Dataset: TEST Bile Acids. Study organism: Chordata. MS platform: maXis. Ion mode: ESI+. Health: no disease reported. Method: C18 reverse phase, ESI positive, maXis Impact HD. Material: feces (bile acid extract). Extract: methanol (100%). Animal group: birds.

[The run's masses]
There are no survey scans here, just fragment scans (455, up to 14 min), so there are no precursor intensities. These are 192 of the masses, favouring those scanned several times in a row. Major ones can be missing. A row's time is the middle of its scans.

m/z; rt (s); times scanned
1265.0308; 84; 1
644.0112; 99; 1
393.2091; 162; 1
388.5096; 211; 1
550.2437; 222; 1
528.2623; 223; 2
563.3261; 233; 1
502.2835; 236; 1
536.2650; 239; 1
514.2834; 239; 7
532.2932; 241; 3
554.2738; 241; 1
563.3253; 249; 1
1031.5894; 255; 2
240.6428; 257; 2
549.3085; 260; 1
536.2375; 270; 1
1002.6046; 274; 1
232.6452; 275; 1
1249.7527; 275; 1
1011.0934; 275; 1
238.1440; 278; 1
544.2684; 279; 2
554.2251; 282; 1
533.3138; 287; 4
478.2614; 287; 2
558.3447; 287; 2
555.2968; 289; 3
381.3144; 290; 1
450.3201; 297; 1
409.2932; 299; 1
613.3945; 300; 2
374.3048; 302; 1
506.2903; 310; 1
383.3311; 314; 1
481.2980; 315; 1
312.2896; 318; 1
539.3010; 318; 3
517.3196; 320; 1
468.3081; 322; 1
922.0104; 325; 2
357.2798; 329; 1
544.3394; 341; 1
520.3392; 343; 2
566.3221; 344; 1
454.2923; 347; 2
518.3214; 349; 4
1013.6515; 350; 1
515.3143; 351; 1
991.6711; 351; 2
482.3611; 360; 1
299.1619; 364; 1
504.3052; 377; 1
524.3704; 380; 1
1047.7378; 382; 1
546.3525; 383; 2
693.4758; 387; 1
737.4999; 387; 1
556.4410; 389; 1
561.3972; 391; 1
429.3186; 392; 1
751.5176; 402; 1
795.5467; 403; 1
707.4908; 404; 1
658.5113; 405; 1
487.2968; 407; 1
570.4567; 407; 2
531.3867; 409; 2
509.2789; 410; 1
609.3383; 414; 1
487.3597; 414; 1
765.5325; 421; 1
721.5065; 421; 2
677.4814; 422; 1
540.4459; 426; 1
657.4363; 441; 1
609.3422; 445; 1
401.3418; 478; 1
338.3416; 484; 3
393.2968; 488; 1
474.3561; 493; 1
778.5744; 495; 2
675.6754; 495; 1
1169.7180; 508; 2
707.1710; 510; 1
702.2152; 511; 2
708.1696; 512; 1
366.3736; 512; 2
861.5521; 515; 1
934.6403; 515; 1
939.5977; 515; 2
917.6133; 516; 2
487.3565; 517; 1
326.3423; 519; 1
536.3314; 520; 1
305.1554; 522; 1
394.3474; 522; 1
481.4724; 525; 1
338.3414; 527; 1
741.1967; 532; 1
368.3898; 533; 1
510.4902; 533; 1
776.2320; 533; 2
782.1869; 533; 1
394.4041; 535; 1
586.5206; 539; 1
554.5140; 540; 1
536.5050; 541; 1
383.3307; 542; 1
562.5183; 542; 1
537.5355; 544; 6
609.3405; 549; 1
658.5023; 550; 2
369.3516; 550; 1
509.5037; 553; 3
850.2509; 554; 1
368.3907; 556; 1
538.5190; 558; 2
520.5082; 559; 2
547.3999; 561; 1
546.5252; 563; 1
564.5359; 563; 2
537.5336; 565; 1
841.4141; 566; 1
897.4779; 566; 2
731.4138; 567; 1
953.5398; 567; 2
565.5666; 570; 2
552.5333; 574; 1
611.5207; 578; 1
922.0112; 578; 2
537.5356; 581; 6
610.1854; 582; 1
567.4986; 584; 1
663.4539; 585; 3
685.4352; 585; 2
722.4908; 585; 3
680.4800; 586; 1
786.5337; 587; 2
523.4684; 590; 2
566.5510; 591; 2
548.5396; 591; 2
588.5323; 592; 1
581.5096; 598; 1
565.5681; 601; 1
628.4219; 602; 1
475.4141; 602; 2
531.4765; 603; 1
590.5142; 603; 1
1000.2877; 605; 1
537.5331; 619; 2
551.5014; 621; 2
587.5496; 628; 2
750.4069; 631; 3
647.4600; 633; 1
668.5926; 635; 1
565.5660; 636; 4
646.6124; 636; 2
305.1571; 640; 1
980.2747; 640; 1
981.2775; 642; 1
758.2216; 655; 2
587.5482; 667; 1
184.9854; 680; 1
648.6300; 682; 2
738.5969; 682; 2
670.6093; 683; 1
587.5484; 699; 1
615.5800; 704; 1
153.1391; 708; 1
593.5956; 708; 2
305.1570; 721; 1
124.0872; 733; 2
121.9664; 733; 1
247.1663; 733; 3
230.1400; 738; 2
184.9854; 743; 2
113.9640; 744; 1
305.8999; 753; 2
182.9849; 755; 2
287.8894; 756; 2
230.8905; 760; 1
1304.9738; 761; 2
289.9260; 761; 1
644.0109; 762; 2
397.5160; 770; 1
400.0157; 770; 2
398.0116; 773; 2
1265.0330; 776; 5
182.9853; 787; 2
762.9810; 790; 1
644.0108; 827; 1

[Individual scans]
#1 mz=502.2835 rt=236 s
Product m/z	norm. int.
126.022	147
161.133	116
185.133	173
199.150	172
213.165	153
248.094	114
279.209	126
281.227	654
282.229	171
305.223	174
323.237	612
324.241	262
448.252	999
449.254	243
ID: [M+H]+ of C25H43NO7S: CC(CC(=O)NCCS(=O)(=O)O)C1CCC2C3C(O)CC4CC(O)CCC4(C)C3CC(O)C12C, or an isomer much like it. Likely class: Steroids and steroid derivatives.
Assigned peaks: 126.022: C2H8NO3S+; 161.133: C12H17+; 185.133: C14H17+; 213.165: C16H21+; 323.237: C23H31O+; 448.252: C25H38NO4S+ (3 H2O lost)
Structure candidates for C25H43NO7S [M+H]+, most likely first: 35% CC(CC(=O)NCCS(=O)(=O)O)C1CCC2C3C(O)CC4CC(O)CCC4(C)C3CC(O)C12C; 9% CC12CCC(O)CC1CC(O)C1C2CC(O)C2(C)C(CCCC(=O)NCCS(=O)(=O)O)CCC12; 56% other

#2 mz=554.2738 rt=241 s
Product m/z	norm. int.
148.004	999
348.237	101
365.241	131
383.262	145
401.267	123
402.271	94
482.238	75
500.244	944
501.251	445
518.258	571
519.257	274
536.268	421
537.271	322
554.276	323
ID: Tentatively CC(CC(O)C(=O)NCCS(=O)(=O)O)C1CCC2C3C(O)CC4CC(O)CCC4(C)C3CC(O)C12C or a related isomer (C26H45NO8S, [M+Na]+). Likely class: Steroids and steroid derivatives.
Assigned peaks: 148.004: C2H7NNaO3S+; 383.262: C22H39O3S+; 537.271: C26H44NNaO7S+•; 554.276: C26H45NNaO8S+ (precursor)
Structure candidates for C26H45NO8S [M+Na]+, most likely first: 39% CC(CC(O)C(=O)NCCS(=O)(=O)O)C1CCC2C3C(O)CC4CC(O)CCC4(C)C3CC(O)C12C; 5% CC(CC(O)C(=O)NCCS(=O)(=O)O)C1CC(O)C2C3C(O)CC4CC(O)CCC4(C)C3CCC12C; 56% other

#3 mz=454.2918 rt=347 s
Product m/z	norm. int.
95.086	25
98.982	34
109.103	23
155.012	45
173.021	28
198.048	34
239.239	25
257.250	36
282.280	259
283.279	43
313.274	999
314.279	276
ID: Level 3: LPE 16:0 | C21H44NO7P | [M+H]+.
Assigned peaks: 282.280: C18H36NO+; 313.274: C19H37O3+

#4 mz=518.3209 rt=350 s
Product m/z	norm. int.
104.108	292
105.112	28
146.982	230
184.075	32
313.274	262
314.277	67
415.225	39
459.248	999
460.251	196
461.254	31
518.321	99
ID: Level 3: C24H50NO7P | [M+Na]+ | LPC 16:0 or isomer. Belongs to lysophosphatidylcholine.
Assigned peaks: 104.108: C5H14NO+; 146.982: C2H5NaO4P+; 313.274: C19H37O3+; 459.248: C21H41NaO7P+ (C3H9N lost); 518.321: C24H50NNaO7P+ (precursor)

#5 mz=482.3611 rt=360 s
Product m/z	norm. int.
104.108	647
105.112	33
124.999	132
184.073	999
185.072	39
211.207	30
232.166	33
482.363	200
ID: Likely the lipid LPC O-16:0 (C24H52NO6P, [M+H]+).
Assigned peaks: 104.108: C5H14NO+; 124.999: C2H6O4P+; 184.073: C5H15NO4P+; 482.363: C24H53NO6P+ (precursor)

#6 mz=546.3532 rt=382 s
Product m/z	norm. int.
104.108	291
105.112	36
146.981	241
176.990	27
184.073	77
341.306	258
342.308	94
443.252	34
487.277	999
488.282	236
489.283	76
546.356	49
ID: LPC 18:0, C26H54NO7P, [M+Na]+ (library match). Branching and the place of the chain on the backbone are not determined. Belongs to lysophosphatidylcholine.
Assigned peaks: 146.981: C2H5NaO4P+; 341.306: C21H41O3+; 443.252: C21H41NaO6P+; 487.277: C23H45NaO7P+ (C3H9N lost); 546.356: C26H54NNaO7P+ (precursor)

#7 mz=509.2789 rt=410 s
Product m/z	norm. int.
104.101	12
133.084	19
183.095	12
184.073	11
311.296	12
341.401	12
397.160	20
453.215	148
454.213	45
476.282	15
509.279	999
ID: Tentatively CC(C)(C)c1cc2c(c(C(C)(C)C)c1)OP(=O)(O)Oc1c(cc(C(C)(C)C)cc1C(C)(C)C)C2 (C29H43O4P, [M+Na]+). Another ion of the same compound would help confirm this.
Assigned peaks: 453.215: C25H35NaO4P+ (C4H8 lost); 509.279: C29H43NaO4P+ (precursor)

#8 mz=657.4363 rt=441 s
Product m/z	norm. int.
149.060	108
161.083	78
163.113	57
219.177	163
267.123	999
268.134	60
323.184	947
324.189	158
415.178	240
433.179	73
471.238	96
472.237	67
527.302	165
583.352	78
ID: Tentatively CC(C)(C)c1cc(CCC(=O)OCC(CO)(CO)COC(=O)CCc2cc(C(C)(C)C)c(O)c(C(C)(C)C)c2)cc(C(C)(C)C)c1O (C39H60O8, [M+H]+). Likely class: Benzene and substituted derivatives.
Assigned peaks: 149.060: C9H9O2+; 267.123: C14H19O5+; 323.184: C18H27O5+; 471.238: C27H35O7+; 527.302: C31H43O7+
Structure candidates for C39H60O8 [M+H]+, most likely first: 64% CC(C)(C)c1cc(CCC(=O)OCC(CO)(CO)COC(=O)CCc2cc(C(C)(C)C)c(O)c(C(C)(C)C)c2)cc(C(C)(C)C)c1O; 7% CC(C)(C)c1cc(CCC(=O)OCC(C)(COC(=O)CCc2cc(C(C)(C)C)c(O)c(C(C)(C)C)c2)C(O)O)cc(C(C)(C)C)c1O; 29% other

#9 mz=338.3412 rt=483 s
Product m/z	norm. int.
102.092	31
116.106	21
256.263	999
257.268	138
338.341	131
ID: Likely N-cyclohexylhexadecanamide, CCCCCCCCCCCCCCCC(=O)NC1CCCCC1 or a close isomer (C22H43NO, [M+H]+). Likely class: Fatty Acyls.
Assigned peaks: 256.263: C16H34NO+ (C6H10 lost); 338.341: C22H44NO+ (precursor)

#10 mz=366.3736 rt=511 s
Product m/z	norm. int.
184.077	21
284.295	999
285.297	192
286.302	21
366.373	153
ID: Tentatively N-cyclohexyloctadecanamide, CCCCCCCCCCCCCCCCCC(=O)NC1CCCCC1 or a related isomer (C24H47NO, [M+H]+).
Assigned peaks: 284.295: C18H38NO+ (C6H10 lost); 366.373: C24H48NO+ (precursor)

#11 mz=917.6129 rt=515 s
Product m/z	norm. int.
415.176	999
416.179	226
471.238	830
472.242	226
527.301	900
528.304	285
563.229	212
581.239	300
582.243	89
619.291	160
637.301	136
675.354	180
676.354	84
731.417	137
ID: Tentatively CC(C)(C)c1cc(CCC(=O)OCC(CO)(COC(=O)CCc2cc(C(C)(C)C)c(O)c(C(C)(C)C)c2)COC(=O)CCc2cc(C(C)(C)C)c(O)c(C(C)(C)C)c2)cc(C(C)(C)C)c1O (C56H84O10, [M+H]+). A better scan would help confirm this.
Assigned peaks: 415.176: C23H27O7+; 471.238: C27H35O7+; 527.301: C31H43O7+; 563.229: C32H35O9+; 581.239: C32H37O10+; 619.291: C36H43O9+; 637.301: C36H45O10+; 675.354: C40H51O9+; 731.417: C44H59O9+
Structure candidates for C56H84O10 [M+H]+, most likely first: 60% CC(C)(C)c1cc(CCC(=O)OCC(CO)(COC(=O)CCc2cc(C(C)(C)C)c(O)c(C(C)(C)C)c2)COC(=O)CCc2cc(C(C)(C)C)c(O)c(C(C)(C)C)c2)cc(C(C)(C)C)c1O; 40% other

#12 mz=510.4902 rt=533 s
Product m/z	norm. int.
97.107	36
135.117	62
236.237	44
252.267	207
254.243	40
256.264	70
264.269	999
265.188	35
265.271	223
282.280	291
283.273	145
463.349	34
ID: [M+H]+ of Cer 18:1;O2/14:0, C32H63NO3 (rule-based lipid annotation).
Assigned peaks: 135.117: C10H15+; 236.237: C16H30N+; 256.264: C16H34NO+; 264.269: C18H34N+; 282.280: C18H36NO+

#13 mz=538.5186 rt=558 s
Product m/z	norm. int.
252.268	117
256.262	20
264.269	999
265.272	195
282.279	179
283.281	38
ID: ceramide; Cer 18:1;O2/16:0; C34H67NO3; [M+H]+.
Assigned peaks: 252.268: C17H34N+; 264.269: C18H34N+; 282.279: C18H36NO+

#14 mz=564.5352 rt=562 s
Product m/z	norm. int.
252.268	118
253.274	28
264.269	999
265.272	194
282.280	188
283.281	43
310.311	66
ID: Level 3: Cer 18:1;O2/18:1 | C36H69NO3 | [M+H]+.
Assigned peaks: 252.268: C17H34N+; 264.269: C18H34N+; 282.280: C18H36NO+; 310.311: C20H40NO+

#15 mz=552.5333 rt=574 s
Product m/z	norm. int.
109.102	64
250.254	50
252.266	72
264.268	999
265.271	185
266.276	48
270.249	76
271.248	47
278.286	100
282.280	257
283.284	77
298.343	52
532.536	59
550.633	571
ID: Fragments are those of a ceramide. Mass fits Cer 18:1;O2/17:0, C35H69NO3, as [M+H]+.
Assigned peaks: 109.102: C8H13+; 250.254: C17H32N+; 264.268: C18H34N+; 282.280: C18H36NO+

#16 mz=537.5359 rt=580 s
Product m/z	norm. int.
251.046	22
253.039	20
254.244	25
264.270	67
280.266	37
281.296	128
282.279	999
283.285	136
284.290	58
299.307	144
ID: Tentatively N-[2-(hexadecanoylamino)ethyl]hexadecanamide, CCCCCCCCCCCCCCCC(=O)NCCNC(=O)CCCCCCCCCCCCCCC or a related isomer (C34H68N2O2, [M+H]+). A better scan would help confirm this.
Assigned peaks: 281.296: C18H37N2+; 282.279: C18H36NO+; 299.307: C18H39N2O+

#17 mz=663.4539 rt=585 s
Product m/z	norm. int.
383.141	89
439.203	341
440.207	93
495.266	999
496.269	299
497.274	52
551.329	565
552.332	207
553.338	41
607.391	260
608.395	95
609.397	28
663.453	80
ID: C42H63O4P, seen as [M+H]+. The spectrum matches Tris(2,4-di-tert-butylphenyl)phosphate, CC(C)(C)c1ccc(OP(=O)(Oc2ccc(C(C)(C)C)cc2C(C)(C)C)Oc2ccc(C(C)(C)C)cc2C(C)(C)C)c(C(C)(C)C)c1 (MSI level 2). (Organic acids and derivatives / Organic phosphoric acids and derivatives).
Assigned peaks: 383.141: C22H24O4P+; 439.203: C26H32O4P+; 495.266: C30H40O4P+; 551.329: C34H48O4P+; 607.391: C38H56O4P+ (C4H8 lost); 663.453: C42H64O4P+ (precursor)

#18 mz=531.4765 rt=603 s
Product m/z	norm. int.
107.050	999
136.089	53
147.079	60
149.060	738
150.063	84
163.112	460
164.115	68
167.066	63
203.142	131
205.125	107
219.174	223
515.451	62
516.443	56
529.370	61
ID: Likely Irganox 1076, CCCCCCCCCCCCCCCCCCOC(=O)CCc1cc(C(C)(C)C)c(O)c(C(C)(C)C)c1 or a close isomer (C35H62O3, [M+H]+). Likely class: Fatty Acyls.
Assigned peaks: 107.050: C7H7O+; 149.060: C9H9O2+; 163.112: C11H15O+; 203.142: C14H19O+; 219.174: C15H23O+

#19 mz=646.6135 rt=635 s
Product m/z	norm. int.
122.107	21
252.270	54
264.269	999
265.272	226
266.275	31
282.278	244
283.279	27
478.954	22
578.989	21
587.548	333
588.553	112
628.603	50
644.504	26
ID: The fragments point to ceramide: Cer 18:1;O2/24:2, C42H79NO3, [M+H]+.
Assigned peaks: 264.269: C18H34N+; 628.603: C42H78NO2+ (H2O lost)

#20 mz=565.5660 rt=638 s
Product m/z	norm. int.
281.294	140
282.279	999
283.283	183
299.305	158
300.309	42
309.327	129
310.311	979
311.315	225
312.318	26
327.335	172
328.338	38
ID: Likely N-[2-(hexadecanoylamino)ethyl]octadecanamide, CCCCCCCCCCCCCCCCCC(=O)NCCNC(=O)CCCCCCCCCCCCCCC or a close isomer (C36H72N2O2, [M+H]+).
Assigned peaks: 281.294: C18H37N2+; 282.279: C18H36NO+; 299.305: C18H39N2O+; 309.327: C20H41N2+; 310.311: C20H40NO+

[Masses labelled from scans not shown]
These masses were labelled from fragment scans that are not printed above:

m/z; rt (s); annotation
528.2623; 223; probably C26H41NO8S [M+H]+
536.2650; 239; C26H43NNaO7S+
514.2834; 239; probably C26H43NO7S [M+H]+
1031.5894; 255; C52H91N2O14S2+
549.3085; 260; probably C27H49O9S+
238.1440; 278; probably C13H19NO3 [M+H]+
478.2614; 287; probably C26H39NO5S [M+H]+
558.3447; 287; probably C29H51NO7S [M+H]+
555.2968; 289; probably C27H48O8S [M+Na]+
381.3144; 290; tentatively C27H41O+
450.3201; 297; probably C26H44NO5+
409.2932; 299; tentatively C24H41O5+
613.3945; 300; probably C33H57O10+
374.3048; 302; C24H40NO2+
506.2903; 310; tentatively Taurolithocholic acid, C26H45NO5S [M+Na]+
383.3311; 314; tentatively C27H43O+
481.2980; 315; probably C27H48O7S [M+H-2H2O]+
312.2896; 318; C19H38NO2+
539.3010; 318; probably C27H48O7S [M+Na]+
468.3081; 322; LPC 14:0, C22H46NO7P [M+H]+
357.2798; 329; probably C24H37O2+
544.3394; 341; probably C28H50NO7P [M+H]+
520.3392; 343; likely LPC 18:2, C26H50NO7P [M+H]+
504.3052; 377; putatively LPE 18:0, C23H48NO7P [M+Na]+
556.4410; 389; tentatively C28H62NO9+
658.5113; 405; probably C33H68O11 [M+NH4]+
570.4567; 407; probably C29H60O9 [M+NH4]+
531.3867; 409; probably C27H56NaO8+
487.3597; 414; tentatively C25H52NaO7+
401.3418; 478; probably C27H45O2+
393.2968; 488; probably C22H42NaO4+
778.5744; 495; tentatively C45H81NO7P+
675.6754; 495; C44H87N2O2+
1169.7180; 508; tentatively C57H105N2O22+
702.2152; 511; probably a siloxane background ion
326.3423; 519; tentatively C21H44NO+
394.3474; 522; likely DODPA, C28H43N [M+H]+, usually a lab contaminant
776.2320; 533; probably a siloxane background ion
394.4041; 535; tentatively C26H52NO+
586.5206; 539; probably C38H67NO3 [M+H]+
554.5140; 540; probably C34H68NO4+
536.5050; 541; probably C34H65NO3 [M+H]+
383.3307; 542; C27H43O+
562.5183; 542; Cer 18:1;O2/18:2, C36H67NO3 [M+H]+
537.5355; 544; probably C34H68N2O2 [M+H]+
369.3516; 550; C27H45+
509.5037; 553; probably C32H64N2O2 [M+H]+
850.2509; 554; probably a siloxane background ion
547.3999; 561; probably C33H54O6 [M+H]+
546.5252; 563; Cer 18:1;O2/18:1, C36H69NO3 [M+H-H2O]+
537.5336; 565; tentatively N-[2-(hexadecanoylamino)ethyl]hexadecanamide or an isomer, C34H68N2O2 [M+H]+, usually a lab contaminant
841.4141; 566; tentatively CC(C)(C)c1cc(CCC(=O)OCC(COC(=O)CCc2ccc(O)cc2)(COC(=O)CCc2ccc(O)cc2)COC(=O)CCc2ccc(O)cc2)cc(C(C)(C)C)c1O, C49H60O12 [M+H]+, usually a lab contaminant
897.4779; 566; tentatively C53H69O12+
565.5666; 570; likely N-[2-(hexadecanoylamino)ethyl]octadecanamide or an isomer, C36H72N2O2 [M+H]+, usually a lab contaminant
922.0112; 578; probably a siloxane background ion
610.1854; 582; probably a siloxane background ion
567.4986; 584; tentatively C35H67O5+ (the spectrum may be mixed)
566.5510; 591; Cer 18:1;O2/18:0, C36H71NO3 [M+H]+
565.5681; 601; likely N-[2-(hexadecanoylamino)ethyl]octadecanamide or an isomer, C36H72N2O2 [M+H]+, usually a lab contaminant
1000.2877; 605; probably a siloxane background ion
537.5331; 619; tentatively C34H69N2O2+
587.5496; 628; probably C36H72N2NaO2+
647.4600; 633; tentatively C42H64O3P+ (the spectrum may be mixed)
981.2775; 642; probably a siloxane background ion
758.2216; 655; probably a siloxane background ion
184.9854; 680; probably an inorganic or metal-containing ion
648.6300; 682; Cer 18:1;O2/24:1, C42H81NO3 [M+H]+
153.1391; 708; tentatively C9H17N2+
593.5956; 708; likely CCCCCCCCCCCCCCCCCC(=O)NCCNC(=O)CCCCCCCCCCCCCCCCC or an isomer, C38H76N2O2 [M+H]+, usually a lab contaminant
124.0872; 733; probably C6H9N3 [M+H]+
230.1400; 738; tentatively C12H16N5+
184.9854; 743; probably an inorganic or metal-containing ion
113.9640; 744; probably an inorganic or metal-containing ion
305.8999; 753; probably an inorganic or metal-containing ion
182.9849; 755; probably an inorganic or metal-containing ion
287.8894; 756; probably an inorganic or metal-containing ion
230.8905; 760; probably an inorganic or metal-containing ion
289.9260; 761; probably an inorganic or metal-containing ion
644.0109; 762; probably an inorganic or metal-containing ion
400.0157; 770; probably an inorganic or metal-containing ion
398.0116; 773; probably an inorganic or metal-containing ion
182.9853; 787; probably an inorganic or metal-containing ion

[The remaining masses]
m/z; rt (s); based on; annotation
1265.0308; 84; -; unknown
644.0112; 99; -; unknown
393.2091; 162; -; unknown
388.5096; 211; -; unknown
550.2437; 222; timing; probably [M+Na]+ of the molecule that gives 528.2623 (C26H41NO8S)
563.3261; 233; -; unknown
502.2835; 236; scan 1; CC(CC(=O)NCCS(=O)(=O)O)C1CCC2C3C(O)CC4CC(O)CCC4(C)C3CC(O)C12C or an isomer, C25H43NO7S [M+H]+
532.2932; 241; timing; probably [M+H]+ of the molecule that gives 554.2738 (C26H45NO8S)
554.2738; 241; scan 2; tentatively CC(CC(O)C(=O)NCCS(=O)(=O)O)C1CCC2C3C(O)CC4CC(O)CCC4(C)C3CC(O)C12C or an isomer, C26H45NO8S [M+Na]+
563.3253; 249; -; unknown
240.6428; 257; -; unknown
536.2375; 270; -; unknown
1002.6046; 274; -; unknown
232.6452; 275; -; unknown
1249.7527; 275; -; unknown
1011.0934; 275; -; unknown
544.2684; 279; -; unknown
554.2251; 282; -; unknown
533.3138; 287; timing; probably [M+H]+ of the molecule that gives 555.2968 (C27H48O8S)
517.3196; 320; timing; probably [M+H]+ of the molecule that gives 539.3010 (C27H48O7S)
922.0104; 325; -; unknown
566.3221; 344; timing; probably [M+Na]+ of the molecule that gives 544.3394 (C28H50NO7P)
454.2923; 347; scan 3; LPE 16:0, C21H44NO7P [M+H]+
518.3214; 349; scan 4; tentatively LPC 16:0 or an isomer, C24H50NO7P [M+Na]+
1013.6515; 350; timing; probably [2M+Na]+ of the molecule that gives 518.3214 (tentatively LPC 16:0 or an isomer)
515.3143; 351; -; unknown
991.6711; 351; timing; probably [2M+H]+ of the molecule that gives 518.3214 (tentatively LPC 16:0 or an isomer)
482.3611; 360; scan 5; likely LPC O-16:0, C24H52NO6P [M+H]+
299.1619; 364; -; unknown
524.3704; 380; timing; probably [M+H]+ of the molecule that gives 546.3525 (putatively LPC 18:0)
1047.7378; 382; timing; probably [2M+H]+ of the molecule that gives 546.3525 (putatively LPC 18:0)
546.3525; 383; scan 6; putatively LPC 18:0, C26H54NO7P [M+Na]+
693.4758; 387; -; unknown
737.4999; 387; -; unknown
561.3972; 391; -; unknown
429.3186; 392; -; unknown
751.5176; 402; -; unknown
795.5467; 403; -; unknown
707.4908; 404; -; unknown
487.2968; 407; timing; probably [M+H]+ of the molecule that gives 509.2789 (C29H43O4P), usually a lab contaminant
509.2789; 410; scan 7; tentatively CC(C)(C)c1cc2c(c(C(C)(C)C)c1)OP(=O)(O)Oc1c(cc(C(C)(C)C)cc1C(C)(C)C)C2, C29H43O4P [M+Na]+, usually a lab contaminant
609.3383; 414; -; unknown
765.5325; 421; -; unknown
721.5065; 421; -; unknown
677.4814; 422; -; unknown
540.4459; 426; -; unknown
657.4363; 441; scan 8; tentatively CC(C)(C)c1cc(CCC(=O)OCC(CO)(CO)COC(=O)CCc2cc(C(C)(C)C)c(O)c(C(C)(C)C)c2)cc(C(C)(C)C)c1O, C39H60O8 [M+H]+, usually a lab contaminant
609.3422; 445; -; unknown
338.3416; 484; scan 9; likely N-cyclohexylhexadecanamide or an isomer, C22H43NO [M+H]+, usually a lab contaminant
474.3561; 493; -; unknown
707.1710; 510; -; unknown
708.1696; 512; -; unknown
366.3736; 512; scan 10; tentatively N-cyclohexyloctadecanamide or an isomer, C24H47NO [M+H]+, usually a lab contaminant
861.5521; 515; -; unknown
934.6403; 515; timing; probably [M+NH4]+ of the molecule that gives 917.6133 (C56H84O10), usually a lab contaminant
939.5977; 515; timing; probably [M+Na]+ of the molecule that gives 917.6133 (C56H84O10), usually a lab contaminant
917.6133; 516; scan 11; tentatively CC(C)(C)c1cc(CCC(=O)OCC(CO)(COC(=O)CCc2cc(C(C)(C)C)c(O)c(C(C)(C)C)c2)COC(=O)CCc2cc(C(C)(C)C)c(O)c(C(C)(C)C)c2)cc(C(C)(C)C)c1O, C56H84O10 [M+H]+, usually a lab contaminant
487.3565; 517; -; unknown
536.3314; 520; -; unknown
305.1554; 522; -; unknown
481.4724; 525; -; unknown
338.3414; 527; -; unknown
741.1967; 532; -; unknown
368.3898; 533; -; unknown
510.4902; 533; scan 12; Cer 18:1;O2/14:0, C32H63NO3 [M+H]+
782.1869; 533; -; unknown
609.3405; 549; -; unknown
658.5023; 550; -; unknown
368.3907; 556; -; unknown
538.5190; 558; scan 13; Cer 18:1;O2/16:0, C34H67NO3 [M+H]+
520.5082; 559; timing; probably [M+H-H2O]+ of the molecule that gives 538.5190 (Cer 18:1;O2/16:0)
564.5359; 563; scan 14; Cer 18:1;O2/18:1, C36H69NO3 [M+H]+
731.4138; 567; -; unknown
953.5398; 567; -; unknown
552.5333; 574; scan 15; Cer 18:1;O2/17:0, C35H69NO3 [M+H]+
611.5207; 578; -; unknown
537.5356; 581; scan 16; tentatively N-[2-(hexadecanoylamino)ethyl]hexadecanamide or an isomer, C34H68N2O2 [M+H]+, usually a lab contaminant
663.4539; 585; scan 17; putatively Tris(2,4-di-tert-butylphenyl)phosphate, C42H63O4P [M+H]+, usually a lab contaminant
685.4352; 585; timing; probably [M+Na]+ of the molecule that gives 663.4539 (putatively Tris(2,4-di-tert-butylphenyl)phosphate), usually a lab contaminant
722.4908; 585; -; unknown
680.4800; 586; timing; probably [M+NH4]+ of the molecule that gives 663.4539 (putatively Tris(2,4-di-tert-butylphenyl)phosphate), usually a lab contaminant
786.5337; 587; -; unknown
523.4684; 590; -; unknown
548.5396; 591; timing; probably [M+H-H2O]+ of the molecule that gives 566.5510 (Cer 18:1;O2/18:0)
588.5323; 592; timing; probably [M+Na]+ of the molecule that gives 566.5510 (Cer 18:1;O2/18:0)
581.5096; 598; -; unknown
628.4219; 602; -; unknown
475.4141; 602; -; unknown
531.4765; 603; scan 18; likely Irganox 1076 or an isomer, C35H62O3 [M+H]+, usually a lab contaminant
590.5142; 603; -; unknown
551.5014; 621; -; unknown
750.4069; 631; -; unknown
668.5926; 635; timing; probably [M+Na]+ of the molecule that gives 646.6124 (Cer 18:1;O2/24:2)
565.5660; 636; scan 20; likely N-[2-(hexadecanoylamino)ethyl]octadecanamide or an isomer, C36H72N2O2 [M+H]+, usually a lab contaminant
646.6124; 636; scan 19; Cer 18:1;O2/24:2, C42H79NO3 [M+H]+
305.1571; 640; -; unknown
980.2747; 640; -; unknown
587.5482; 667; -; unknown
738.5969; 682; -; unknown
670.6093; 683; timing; probably [M+Na]+ of the molecule that gives 648.6300 (Cer 18:1;O2/24:1)
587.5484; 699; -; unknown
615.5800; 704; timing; probably [M+Na]+ of the molecule that gives 593.5956 (C38H76N2O2), usually a lab contaminant
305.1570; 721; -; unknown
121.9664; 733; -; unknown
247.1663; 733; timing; probably [2M+H]+ of the molecule that gives 124.0872 (C6H9N3)
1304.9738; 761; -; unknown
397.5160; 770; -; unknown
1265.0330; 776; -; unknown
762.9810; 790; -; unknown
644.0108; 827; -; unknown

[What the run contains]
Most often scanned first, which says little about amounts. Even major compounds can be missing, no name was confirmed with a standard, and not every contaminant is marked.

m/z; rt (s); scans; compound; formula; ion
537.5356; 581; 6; tentatively N-[2-(hexadecanoylamino)ethyl]hexadecanamide or an isomer, usually a lab contaminant; C34H68N2O2; [M+H]+
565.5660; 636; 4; likely N-[2-(hexadecanoylamino)ethyl]octadecanamide or an isomer, usually a lab contaminant; C36H72N2O2; [M+H]+
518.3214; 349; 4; tentatively LPC 16:0 or an isomer; C24H50NO7P; [M+Na]+
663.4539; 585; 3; putatively Tris(2,4-di-tert-butylphenyl)phosphate, usually a lab contaminant; C42H63O4P; [M+H]+
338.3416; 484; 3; likely N-cyclohexylhexadecanamide or an isomer, usually a lab contaminant; C22H43NO; [M+H]+
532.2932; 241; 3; tentatively CC(CC(O)C(=O)NCCS(=O)(=O)O)C1CCC2C3C(O)CC4CC(O)CCC4(C)C3CC(O)C12C or an isomer; C26H45NO8S; probably [M+H]+
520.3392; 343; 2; likely LPC 18:2; C26H50NO7P; [M+H]+
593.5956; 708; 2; likely CCCCCCCCCCCCCCCCCC(=O)NCCNC(=O)CCCCCCCCCCCCCCCCC or an isomer, usually a lab contaminant; C38H76N2O2; [M+H]+
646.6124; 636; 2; Cer 18:1;O2/24:2; C42H79NO3; [M+H]+
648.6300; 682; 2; Cer 18:1;O2/24:1; C42H81NO3; [M+H]+
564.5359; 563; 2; Cer 18:1;O2/18:1; C36H69NO3; [M+H]+
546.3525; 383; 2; putatively LPC 18:0; C26H54NO7P; [M+Na]+
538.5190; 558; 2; Cer 18:1;O2/16:0; C34H67NO3; [M+H]+
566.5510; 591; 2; Cer 18:1;O2/18:0; C36H71NO3; [M+H]+
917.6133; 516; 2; tentatively CC(C)(C)c1cc(CCC(=O)OCC(CO)(COC(=O)CCc2cc(C(C)(C)C)c(O)c(C(C)(C)C)c2)COC(=O)CCc2cc(C(C)(C)C)c(O)c(C(C)(C)C)c2)cc(C(C)(C)C)c1O, usually a lab contaminant; C56H84O10; [M+H]+
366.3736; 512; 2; tentatively N-cyclohexyloctadecanamide or an isomer, usually a lab contaminant; C24H47NO; [M+H]+
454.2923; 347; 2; LPE 16:0; C21H44NO7P; [M+H]+
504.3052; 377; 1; putatively LPE 18:0; C23H48NO7P; [M+Na]+
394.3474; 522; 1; likely DODPA, usually a lab contaminant; C28H43N; [M+H]+
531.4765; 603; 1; likely Irganox 1076 or an isomer, usually a lab contaminant; C35H62O3; [M+H]+
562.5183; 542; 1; Cer 18:1;O2/18:2; C36H67NO3; [M+H]+
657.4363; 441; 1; tentatively CC(C)(C)c1cc(CCC(=O)OCC(CO)(CO)COC(=O)CCc2cc(C(C)(C)C)c(O)c(C(C)(C)C)c2)cc(C(C)(C)C)c1O, usually a lab contaminant; C39H60O8; [M+H]+
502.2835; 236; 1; CC(CC(=O)NCCS(=O)(=O)O)C1CCC2C3C(O)CC4CC(O)CCC4(C)C3CC(O)C12C or an isomer; C25H43NO7S; [M+H]+
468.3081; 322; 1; LPC 14:0; C22H46NO7P; [M+H]+
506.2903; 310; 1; tentatively Taurolithocholic acid; C26H45NO5S; [M+Na]+
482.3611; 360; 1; likely LPC O-16:0; C24H52NO6P; [M+H]+
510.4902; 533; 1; Cer 18:1;O2/14:0; C32H63NO3; [M+H]+
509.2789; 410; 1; tentatively CC(C)(C)c1cc2c(c(C(C)(C)C)c1)OP(=O)(O)Oc1c(cc(C(C)(C)C)cc1C(C)(C)C)C2, usually a lab contaminant; C29H43O4P; [M+Na]+
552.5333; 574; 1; Cer 18:1;O2/17:0; C35H69NO3; [M+H]+
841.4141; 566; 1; tentatively CC(C)(C)c1cc(CCC(=O)OCC(COC(=O)CCc2ccc(O)cc2)(COC(=O)CCc2ccc(O)cc2)COC(=O)CCc2ccc(O)cc2)cc(C(C)(C)C)c1O, usually a lab contaminant; C49H60O12; [M+H]+